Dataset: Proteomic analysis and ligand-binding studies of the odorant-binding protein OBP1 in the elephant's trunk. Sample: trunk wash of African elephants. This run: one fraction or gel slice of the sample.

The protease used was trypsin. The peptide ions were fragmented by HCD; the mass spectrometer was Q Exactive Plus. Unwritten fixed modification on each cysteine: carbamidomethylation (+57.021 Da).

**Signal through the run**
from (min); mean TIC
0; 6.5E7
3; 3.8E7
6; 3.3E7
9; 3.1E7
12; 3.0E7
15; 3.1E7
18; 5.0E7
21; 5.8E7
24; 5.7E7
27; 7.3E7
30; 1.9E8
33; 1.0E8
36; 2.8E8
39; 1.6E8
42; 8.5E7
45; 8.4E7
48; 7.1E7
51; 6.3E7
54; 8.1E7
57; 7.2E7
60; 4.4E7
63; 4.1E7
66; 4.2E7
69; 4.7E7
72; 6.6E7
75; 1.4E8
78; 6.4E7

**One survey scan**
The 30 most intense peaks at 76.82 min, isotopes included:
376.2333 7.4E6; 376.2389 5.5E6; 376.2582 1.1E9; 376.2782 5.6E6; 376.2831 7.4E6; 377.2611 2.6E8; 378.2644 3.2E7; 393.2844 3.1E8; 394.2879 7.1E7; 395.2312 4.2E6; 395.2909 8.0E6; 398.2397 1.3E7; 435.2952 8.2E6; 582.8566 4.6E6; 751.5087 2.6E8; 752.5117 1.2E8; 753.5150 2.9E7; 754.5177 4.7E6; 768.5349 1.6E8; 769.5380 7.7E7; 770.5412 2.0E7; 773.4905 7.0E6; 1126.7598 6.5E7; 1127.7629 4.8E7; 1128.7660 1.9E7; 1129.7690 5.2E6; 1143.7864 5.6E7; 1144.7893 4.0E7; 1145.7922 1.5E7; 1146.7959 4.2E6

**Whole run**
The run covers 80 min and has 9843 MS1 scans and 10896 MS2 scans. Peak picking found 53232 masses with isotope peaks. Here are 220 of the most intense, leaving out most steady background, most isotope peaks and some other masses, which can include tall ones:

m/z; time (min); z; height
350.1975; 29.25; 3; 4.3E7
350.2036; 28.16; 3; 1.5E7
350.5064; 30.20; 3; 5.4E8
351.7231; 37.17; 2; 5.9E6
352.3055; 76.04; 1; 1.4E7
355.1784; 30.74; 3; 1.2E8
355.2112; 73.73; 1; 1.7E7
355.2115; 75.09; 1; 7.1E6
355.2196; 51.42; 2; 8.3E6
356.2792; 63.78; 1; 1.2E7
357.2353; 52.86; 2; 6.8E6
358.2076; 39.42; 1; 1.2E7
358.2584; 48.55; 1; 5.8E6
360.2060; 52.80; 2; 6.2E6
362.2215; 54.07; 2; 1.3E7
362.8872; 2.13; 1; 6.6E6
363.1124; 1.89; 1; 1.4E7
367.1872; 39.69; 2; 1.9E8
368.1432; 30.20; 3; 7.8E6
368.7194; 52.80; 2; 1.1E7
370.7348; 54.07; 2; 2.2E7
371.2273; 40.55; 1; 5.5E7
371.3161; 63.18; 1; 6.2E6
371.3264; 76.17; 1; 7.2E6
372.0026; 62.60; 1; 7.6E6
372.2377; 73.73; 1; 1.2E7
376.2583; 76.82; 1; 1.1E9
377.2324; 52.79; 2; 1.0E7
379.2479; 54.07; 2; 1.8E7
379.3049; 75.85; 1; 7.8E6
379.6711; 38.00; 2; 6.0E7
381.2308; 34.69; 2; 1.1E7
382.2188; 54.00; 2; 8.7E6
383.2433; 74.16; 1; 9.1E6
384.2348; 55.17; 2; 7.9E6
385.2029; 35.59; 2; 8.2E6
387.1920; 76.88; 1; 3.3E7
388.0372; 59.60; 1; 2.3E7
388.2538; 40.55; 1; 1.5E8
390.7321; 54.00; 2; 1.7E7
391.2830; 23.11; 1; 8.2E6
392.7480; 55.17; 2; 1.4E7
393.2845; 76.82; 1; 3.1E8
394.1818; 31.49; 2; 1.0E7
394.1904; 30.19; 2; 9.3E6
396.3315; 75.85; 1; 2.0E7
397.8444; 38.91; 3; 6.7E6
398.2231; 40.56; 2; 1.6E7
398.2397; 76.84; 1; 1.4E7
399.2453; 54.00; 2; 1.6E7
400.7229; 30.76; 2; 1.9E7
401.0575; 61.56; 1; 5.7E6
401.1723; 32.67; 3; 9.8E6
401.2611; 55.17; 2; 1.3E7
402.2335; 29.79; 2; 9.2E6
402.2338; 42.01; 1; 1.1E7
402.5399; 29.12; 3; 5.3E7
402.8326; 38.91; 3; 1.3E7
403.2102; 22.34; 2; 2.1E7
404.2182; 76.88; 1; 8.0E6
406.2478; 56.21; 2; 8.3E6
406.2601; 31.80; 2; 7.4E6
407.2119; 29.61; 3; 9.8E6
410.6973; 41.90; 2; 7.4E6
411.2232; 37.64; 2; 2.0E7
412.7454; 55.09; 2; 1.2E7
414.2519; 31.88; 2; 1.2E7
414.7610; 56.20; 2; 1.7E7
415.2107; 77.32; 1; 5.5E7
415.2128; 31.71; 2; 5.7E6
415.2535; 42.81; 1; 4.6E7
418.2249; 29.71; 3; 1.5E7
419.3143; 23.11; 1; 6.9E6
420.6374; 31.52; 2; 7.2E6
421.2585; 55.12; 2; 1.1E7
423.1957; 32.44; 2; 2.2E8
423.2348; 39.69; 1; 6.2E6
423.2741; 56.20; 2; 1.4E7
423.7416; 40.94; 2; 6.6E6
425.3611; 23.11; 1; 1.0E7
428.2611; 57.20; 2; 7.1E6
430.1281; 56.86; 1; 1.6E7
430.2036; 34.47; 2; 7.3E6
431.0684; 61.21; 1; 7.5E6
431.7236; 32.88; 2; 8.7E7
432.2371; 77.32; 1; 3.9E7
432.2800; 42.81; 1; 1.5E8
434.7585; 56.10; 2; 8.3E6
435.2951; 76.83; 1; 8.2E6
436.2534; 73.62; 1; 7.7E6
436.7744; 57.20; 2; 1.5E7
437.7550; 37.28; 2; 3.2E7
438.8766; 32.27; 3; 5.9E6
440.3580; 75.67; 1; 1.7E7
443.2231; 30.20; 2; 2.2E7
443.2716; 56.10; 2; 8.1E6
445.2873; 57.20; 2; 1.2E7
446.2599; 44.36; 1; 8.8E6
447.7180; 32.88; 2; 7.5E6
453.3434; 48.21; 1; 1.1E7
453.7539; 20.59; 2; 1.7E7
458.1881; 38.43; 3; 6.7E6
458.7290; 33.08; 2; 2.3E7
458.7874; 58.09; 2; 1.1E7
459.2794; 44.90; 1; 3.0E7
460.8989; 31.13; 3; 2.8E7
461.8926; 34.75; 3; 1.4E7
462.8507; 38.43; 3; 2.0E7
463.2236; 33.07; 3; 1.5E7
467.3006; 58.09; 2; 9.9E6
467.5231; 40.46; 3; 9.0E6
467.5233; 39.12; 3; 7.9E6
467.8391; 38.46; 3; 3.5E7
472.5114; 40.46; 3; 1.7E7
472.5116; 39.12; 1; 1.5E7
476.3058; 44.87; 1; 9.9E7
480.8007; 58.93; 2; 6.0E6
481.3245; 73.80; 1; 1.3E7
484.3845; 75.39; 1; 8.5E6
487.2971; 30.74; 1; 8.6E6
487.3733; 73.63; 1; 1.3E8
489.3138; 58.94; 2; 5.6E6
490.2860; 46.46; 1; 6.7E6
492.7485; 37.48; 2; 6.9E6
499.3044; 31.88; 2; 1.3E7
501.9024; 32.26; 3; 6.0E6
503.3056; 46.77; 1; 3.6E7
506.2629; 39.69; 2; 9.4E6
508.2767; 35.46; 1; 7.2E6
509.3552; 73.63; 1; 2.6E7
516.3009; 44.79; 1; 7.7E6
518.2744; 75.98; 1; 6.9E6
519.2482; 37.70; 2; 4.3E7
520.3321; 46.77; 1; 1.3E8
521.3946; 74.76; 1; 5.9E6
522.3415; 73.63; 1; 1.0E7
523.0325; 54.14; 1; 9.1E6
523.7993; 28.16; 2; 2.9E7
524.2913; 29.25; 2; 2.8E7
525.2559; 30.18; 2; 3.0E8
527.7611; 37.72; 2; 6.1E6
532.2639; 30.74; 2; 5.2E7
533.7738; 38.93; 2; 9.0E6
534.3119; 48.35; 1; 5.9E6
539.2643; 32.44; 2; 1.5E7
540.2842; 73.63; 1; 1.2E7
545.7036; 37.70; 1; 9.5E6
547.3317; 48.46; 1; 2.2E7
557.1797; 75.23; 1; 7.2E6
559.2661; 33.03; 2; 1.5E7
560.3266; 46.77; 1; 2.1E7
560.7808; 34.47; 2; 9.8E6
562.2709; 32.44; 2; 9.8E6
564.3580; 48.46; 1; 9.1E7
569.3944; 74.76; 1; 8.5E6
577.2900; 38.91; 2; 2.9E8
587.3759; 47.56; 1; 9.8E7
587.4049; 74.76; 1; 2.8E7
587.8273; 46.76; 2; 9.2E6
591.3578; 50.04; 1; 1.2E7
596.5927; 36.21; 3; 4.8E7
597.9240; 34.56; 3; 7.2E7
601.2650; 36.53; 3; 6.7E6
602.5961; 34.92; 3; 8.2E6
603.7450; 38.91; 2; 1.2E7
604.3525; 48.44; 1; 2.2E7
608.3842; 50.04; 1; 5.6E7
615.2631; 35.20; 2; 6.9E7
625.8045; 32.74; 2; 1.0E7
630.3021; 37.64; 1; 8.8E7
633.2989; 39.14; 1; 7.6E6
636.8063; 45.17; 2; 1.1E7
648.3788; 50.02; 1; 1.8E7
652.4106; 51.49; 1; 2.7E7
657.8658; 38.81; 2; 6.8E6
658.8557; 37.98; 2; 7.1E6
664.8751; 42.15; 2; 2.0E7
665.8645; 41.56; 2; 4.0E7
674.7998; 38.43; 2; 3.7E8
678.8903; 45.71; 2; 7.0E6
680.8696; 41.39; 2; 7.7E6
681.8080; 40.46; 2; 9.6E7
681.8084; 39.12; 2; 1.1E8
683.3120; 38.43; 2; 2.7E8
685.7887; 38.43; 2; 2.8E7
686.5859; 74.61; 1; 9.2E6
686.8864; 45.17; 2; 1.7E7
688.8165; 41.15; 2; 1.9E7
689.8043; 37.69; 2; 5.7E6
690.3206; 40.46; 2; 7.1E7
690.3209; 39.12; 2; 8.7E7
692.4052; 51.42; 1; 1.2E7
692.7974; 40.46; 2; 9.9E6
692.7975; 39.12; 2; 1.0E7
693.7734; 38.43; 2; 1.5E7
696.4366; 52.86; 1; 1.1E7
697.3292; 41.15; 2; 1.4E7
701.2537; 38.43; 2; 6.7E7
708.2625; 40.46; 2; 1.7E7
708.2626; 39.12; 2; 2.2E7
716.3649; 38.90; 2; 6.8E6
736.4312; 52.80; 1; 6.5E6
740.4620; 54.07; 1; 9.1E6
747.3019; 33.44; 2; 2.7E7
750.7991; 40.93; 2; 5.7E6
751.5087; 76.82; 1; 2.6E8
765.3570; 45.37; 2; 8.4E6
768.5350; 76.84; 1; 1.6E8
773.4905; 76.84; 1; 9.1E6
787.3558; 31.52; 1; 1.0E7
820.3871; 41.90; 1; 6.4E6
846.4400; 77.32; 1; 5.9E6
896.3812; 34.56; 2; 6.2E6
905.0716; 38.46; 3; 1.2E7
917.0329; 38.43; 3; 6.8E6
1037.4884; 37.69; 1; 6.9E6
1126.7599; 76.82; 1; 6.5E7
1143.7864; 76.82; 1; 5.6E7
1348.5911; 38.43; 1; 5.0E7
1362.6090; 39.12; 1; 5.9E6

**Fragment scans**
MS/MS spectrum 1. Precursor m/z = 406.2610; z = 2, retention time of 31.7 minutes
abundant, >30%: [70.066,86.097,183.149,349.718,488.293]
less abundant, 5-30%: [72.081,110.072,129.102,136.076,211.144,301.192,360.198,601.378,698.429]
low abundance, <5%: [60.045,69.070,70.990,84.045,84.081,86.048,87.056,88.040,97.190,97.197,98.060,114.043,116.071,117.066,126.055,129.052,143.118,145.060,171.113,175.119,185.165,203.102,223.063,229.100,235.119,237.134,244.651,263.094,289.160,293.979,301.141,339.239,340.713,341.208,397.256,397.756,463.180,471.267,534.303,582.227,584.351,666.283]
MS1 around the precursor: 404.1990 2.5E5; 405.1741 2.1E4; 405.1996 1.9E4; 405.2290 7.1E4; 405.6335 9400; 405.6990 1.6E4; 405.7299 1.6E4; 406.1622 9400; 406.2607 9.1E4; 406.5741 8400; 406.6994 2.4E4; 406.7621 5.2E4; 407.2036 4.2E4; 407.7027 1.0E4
Candidates:
1. IPIKANR [secure, 99%]
Source protein: Prolactin-induced protein (PIP, G5E6U7)
Ions assigned:
immonium P 70.066
immonium K-NH3 84.081
immonium L/I 86.097
immonium N 87.056
y1 175.119
a2 183.149
b2 211.144
y4 2+ 244.651
y2 289.160
y5 2+ 301.192
int. PIK 339.239
y6-NH3 2+ 341.208
y6 2+ 349.718
y3 360.198
parent-H2O 2+ 397.256
y4-NH3 471.267
y4 488.293
y5-NH3 584.351
y5 601.378
y6 698.429

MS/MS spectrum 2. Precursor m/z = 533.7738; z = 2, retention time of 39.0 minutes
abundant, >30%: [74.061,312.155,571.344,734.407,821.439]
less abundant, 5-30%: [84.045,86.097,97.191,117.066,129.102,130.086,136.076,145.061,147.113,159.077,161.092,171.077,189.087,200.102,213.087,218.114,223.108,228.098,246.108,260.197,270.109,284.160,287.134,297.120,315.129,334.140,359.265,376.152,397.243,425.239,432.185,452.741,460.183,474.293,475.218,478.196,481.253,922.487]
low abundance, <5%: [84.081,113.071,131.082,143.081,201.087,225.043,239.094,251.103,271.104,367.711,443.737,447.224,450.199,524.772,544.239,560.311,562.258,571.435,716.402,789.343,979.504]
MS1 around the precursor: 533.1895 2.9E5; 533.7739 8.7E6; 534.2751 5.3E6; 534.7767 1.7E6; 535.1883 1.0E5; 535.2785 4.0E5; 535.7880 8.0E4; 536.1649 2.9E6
Candidates:
1. SGTSYPDVLK [secure, 99%]
Source protein: Serine protease 1 (PRSS1, P00760, Bos taurus), a common contaminant
Ions assigned:
immonium T 74.061
immonium K-NH3 84.081
immonium L/I 86.097
a2 117.066
y1-H2O 129.102
y1-NH3 130.086
int. GT-CO 131.082
immonium Y 136.076
b2 145.061
y1 147.113
int. GT 159.077
int. TS-CO 161.092
int. TS-H2O 171.077
int. TS 189.087
int. PD 213.087
a3 218.114
int. SY-CO 223.108
b3-H2O 228.098
b3 246.108
int. SY 251.103
y2 260.197
int. PDV 312.155
b4-H2O 315.129
y3 359.265
y6 2+ 367.711
int. YPD 376.152
int. PDVL 425.239
y8-H2O 2+ 452.741
y4 474.293
int. YPDV 475.218
b5-H2O 478.196
y9-H2O 2+ 481.253
parent-H2O 2+ 524.772
y5 571.344
y6-H2O 716.402
y6 734.407
b8-H2O 789.343
y7 821.439
y8 922.487
y9 979.504

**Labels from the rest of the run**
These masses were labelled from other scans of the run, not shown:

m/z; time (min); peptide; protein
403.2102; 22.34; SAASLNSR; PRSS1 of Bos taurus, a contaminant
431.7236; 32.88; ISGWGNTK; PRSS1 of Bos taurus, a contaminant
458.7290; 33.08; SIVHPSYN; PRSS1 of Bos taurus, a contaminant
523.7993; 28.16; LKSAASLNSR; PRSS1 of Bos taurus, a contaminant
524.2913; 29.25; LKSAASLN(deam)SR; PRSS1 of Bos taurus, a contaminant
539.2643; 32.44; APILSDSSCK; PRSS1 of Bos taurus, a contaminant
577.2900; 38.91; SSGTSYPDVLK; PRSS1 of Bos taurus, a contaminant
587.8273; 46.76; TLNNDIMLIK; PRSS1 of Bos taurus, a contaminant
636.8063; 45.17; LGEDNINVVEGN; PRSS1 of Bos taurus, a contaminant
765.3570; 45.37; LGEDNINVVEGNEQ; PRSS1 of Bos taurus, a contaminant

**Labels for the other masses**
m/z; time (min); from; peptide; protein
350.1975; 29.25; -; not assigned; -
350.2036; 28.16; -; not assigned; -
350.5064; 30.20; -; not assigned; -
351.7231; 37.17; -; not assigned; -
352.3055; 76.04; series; likely an ethoxylated polymer, in a series 44.026 Da apart in neutral mass; -
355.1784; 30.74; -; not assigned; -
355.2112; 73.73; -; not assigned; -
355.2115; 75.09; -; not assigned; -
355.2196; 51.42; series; likely an ethoxylated polymer, in a series 44.026 Da apart in neutral mass; -
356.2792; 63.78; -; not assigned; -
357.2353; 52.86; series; likely an ethoxylated polymer, in a series 44.026 Da apart in neutral mass; -
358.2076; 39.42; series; likely an ethoxylated polymer, in a series 44.026 Da apart in neutral mass; -
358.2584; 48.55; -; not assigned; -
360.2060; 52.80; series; likely an ethoxylated polymer, in a series 44.026 Da apart in neutral mass; -
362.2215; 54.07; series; likely an ethoxylated polymer, in a series 44.026 Da apart in neutral mass; -
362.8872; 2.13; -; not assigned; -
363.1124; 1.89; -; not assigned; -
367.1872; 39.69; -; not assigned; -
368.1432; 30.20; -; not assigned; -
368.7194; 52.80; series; likely an ethoxylated polymer, in a series 44.026 Da apart in neutral mass; -
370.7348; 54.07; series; likely an ethoxylated polymer, in a series 44.026 Da apart in neutral mass; -
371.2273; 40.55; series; likely an ethoxylated polymer, in a series 44.026 Da apart in neutral mass; -
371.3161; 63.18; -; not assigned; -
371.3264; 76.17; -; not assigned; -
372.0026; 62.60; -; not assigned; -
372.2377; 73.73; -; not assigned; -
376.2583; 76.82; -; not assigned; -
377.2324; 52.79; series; likely an ethoxylated polymer, in a series 44.026 Da apart in neutral mass; -
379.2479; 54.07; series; likely an ethoxylated polymer, in a series 44.026 Da apart in neutral mass; -
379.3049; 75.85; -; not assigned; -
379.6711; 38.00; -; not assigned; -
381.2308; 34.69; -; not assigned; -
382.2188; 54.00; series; likely an ethoxylated polymer, in a series 44.026 Da apart in neutral mass; -
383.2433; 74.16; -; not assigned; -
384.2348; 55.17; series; likely an ethoxylated polymer, in a series 44.026 Da apart in neutral mass; -
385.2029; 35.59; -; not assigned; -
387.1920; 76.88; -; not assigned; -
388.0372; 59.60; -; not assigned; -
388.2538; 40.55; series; likely an ethoxylated polymer, in a series 44.026 Da apart in neutral mass; -
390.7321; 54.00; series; likely an ethoxylated polymer, in a series 44.026 Da apart in neutral mass; -
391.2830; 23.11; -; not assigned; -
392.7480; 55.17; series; likely an ethoxylated polymer, in a series 44.026 Da apart in neutral mass; -
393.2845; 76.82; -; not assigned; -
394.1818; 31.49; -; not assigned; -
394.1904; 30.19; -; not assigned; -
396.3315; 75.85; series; likely an ethoxylated polymer, in a series 44.026 Da apart in neutral mass; -
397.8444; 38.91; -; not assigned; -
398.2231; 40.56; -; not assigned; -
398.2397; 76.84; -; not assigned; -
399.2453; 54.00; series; likely an ethoxylated polymer, in a series 44.026 Da apart in neutral mass; -
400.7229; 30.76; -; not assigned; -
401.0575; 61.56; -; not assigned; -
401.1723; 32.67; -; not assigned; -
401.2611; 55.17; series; likely an ethoxylated polymer, in a series 44.026 Da apart in neutral mass; -
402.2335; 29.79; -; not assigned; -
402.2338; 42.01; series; likely an ethoxylated polymer, in a series 44.026 Da apart in neutral mass; -
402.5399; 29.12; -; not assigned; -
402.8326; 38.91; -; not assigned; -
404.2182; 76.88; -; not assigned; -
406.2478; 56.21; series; likely an ethoxylated polymer, in a series 44.026 Da apart in neutral mass; -
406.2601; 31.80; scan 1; IPIKANR; PIP
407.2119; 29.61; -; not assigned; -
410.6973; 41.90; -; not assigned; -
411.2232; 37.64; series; likely an ethoxylated polymer, in a series 44.026 Da apart in neutral mass; -
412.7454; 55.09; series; likely an ethoxylated polymer, in a series 44.026 Da apart in neutral mass; -
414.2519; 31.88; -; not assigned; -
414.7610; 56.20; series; likely an ethoxylated polymer, in a series 44.026 Da apart in neutral mass; -
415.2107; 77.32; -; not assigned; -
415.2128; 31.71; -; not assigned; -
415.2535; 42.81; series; likely an ethoxylated polymer, in a series 44.026 Da apart in neutral mass; -
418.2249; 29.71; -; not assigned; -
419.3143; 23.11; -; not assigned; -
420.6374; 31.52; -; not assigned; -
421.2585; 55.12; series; likely an ethoxylated polymer, in a series 44.026 Da apart in neutral mass; -
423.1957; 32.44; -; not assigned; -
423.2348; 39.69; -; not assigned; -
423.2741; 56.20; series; likely an ethoxylated polymer, in a series 44.026 Da apart in neutral mass; -
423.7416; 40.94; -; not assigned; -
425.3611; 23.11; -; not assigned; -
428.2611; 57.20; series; likely an ethoxylated polymer, in a series 44.026 Da apart in neutral mass; -
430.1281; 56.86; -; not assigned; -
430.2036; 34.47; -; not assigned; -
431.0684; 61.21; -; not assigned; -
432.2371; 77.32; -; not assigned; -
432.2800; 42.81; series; likely an ethoxylated polymer, in a series 44.026 Da apart in neutral mass; -
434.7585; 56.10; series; likely an ethoxylated polymer, in a series 44.026 Da apart in neutral mass; -
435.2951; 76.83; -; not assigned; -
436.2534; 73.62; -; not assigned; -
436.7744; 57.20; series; likely an ethoxylated polymer, in a series 44.026 Da apart in neutral mass; -
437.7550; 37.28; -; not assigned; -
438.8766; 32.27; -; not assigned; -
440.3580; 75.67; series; likely an ethoxylated polymer, in a series 44.026 Da apart in neutral mass; -
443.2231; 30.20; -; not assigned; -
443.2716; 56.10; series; likely an ethoxylated polymer, in a series 44.026 Da apart in neutral mass; -
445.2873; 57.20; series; likely an ethoxylated polymer, in a series 44.026 Da apart in neutral mass; -
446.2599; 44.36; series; likely an ethoxylated polymer, in a series 44.026 Da apart in neutral mass; -
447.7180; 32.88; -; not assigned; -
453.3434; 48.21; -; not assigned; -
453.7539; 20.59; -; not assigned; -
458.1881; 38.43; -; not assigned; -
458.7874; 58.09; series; likely an ethoxylated polymer, in a series 44.026 Da apart in neutral mass; -
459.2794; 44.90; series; likely an ethoxylated polymer, in a series 44.026 Da apart in neutral mass; -
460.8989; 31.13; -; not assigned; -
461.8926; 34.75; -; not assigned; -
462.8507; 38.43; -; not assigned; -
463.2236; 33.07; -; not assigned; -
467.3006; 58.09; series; likely an ethoxylated polymer, in a series 44.026 Da apart in neutral mass; -
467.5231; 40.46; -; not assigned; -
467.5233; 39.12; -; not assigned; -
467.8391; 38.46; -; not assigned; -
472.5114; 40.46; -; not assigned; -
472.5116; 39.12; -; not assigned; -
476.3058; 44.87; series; likely an ethoxylated polymer, in a series 44.026 Da apart in neutral mass; -
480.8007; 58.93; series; likely an ethoxylated polymer, in a series 44.026 Da apart in neutral mass; -
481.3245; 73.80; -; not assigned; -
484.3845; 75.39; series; likely an ethoxylated polymer, in a series 44.026 Da apart in neutral mass; -
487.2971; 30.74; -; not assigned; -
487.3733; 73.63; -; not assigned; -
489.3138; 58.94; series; likely an ethoxylated polymer, in a series 44.026 Da apart in neutral mass; -
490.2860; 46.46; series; likely an ethoxylated polymer, in a series 44.026 Da apart in neutral mass; -
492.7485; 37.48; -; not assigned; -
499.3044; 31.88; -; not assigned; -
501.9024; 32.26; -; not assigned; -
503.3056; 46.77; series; likely an ethoxylated polymer, in a series 44.026 Da apart in neutral mass; -
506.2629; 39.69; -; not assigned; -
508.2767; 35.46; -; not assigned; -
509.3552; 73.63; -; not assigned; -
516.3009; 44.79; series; likely an ethoxylated polymer, in a series 44.026 Da apart in neutral mass; -
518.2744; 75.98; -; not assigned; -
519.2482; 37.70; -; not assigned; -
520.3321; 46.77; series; likely an ethoxylated polymer, in a series 44.026 Da apart in neutral mass; -
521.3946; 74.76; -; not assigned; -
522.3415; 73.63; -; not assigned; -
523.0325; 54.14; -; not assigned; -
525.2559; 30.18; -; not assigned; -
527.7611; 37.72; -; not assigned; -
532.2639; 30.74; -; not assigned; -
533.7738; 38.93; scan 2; SGTSYPDVLK; PRSS1 of Bos taurus, a contaminant
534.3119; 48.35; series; likely an ethoxylated polymer, in a series 44.026 Da apart in neutral mass; -
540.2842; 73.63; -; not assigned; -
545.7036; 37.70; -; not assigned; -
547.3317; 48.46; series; likely an ethoxylated polymer, in a series 44.026 Da apart in neutral mass; -
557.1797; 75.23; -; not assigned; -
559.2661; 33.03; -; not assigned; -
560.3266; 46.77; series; likely an ethoxylated polymer, in a series 44.026 Da apart in neutral mass; -
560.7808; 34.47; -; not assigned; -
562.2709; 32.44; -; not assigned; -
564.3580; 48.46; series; likely an ethoxylated polymer, in a series 44.026 Da apart in neutral mass; -
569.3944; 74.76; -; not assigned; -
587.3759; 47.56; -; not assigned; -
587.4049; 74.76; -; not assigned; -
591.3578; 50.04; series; likely an ethoxylated polymer, in a series 44.026 Da apart in neutral mass; -
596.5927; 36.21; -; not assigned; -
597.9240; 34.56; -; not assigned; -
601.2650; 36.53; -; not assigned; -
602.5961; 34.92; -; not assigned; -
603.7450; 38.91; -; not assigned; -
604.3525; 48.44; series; likely an ethoxylated polymer, in a series 44.026 Da apart in neutral mass; -
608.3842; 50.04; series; likely an ethoxylated polymer, in a series 44.026 Da apart in neutral mass; -
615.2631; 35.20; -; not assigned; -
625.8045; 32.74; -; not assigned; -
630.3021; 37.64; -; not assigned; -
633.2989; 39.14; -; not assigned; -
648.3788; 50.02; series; likely an ethoxylated polymer, in a series 44.026 Da apart in neutral mass; -
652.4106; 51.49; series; likely an ethoxylated polymer, in a series 44.026 Da apart in neutral mass; -
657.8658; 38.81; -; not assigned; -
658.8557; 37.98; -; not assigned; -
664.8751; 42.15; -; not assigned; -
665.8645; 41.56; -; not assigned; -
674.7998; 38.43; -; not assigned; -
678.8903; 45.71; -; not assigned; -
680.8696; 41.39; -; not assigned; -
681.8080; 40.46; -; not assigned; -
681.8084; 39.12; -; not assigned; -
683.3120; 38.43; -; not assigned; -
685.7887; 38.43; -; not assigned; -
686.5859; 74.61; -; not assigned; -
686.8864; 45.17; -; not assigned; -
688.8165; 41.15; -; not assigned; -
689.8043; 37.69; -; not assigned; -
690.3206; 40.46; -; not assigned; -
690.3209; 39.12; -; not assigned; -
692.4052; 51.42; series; likely an ethoxylated polymer, in a series 44.026 Da apart in neutral mass; -
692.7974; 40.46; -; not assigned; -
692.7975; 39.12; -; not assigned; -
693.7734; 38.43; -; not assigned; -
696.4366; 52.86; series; likely an ethoxylated polymer, in a series 44.026 Da apart in neutral mass; -
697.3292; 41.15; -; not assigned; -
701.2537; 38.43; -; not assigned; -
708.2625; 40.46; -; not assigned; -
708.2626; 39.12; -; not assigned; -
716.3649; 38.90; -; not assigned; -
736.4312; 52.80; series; likely an ethoxylated polymer, in a series 44.026 Da apart in neutral mass; -
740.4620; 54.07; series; likely an ethoxylated polymer, in a series 44.026 Da apart in neutral mass; -
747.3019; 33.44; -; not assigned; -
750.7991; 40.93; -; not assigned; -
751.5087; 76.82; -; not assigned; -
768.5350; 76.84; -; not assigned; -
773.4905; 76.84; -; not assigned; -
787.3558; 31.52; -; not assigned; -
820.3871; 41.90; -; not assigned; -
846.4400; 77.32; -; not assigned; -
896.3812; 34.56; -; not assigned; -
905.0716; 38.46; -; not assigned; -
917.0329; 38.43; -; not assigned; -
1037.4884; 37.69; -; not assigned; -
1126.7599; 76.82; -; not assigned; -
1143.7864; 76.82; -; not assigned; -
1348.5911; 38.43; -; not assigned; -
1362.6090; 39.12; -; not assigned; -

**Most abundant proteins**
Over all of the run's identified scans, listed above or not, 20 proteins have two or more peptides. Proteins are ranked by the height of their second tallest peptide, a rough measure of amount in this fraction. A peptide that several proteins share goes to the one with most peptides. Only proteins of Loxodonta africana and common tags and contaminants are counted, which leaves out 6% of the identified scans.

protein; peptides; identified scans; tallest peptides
Serine protease 1 (PRSS1, P00760, Bos taurus), a common contaminant; 25; 59; 2.9E8 8.7E7 2.9E7
Ig-like domain-containing protein (G3TXJ6); 11; 29; 4.5E7 3.0E7 4.5E6
Prolactin-induced protein (PIP, G5E6U7); 7; 10; 2.1E7 1.0E7 9.3E6
Lipocalin/cytosolic fatty-acid binding domain-containing protein (G3TW30); 10; 13; 8.4E6 7.2E6 3.9E6
Lipocalin 1 (LCN1, G3TP48); 11; 21; 6.3E6 5.0E6 2.6E6
Keratin, type I cytoskeletal 9 (KRT9, P35527, Homo sapiens), a common contaminant; 8; 8; 4.7E6 4.2E6 2.2E6
SCP domain-containing protein (G3SMR6); 4; 6; 8.9E6 3.3E6 1.9E6
Lipocalin/cytosolic fatty-acid binding domain-containing protein (G3UMG1); 8; 12; 3.1E6 2.9E6 2.8E6
Joining chain of multimeric IgA and IgM (JCHAIN, G3TYG4); 7; 10; 3.9E6 2.7E6 1.1E6
Keratin, type II cytoskeletal 2 epidermal (KRT2, P35908, Homo sapiens), a common contaminant; 8; 8; 9.5E5 8.6E5 3.1E5
Ovalbumin (SERPINB14, P01012, Gallus gallus), a common contaminant; 12; 12; 8.1E5 6.4E5 5.8E5
Keratin, type II cytoskeletal 1 (KRT1, P04264, Homo sapiens), a common contaminant; 13; 14; 9.7E5 6.0E5 5.4E5
Keratin, type I cytoskeletal 10 (KRT10, P13645, Homo sapiens), a common contaminant; 5; 6; 9.0E5 4.0E5 3.6E5
Desmoglein 1 (DSG1, G3TJF5); 2; 2; 2.4E5 1.8E5
Ig-like domain-containing protein (G3ULD5); 2; 2; 4.4E5 1.5E5
Keratin, type I cytoskeletal 14 (KRT14, P02533, Homo sapiens), a common contaminant; 3; 3; 1.3E5 1.0E5 6.3E4
Ig-like domain-containing protein (G3UK57); 2; 2; 3.9E5 8.3E4
Keratin, type II cytoskeletal 5 (KRT5, P13647, Homo sapiens), a common contaminant; 2; 2; 1.2E5 7.6E4
Albumin (ALB, P02768, Homo sapiens), a common contaminant; 2; 2; 2.2E5 7.6E4
Ig-like domain-containing protein (G3U707); 2; 2; 2.4E5 6.0E4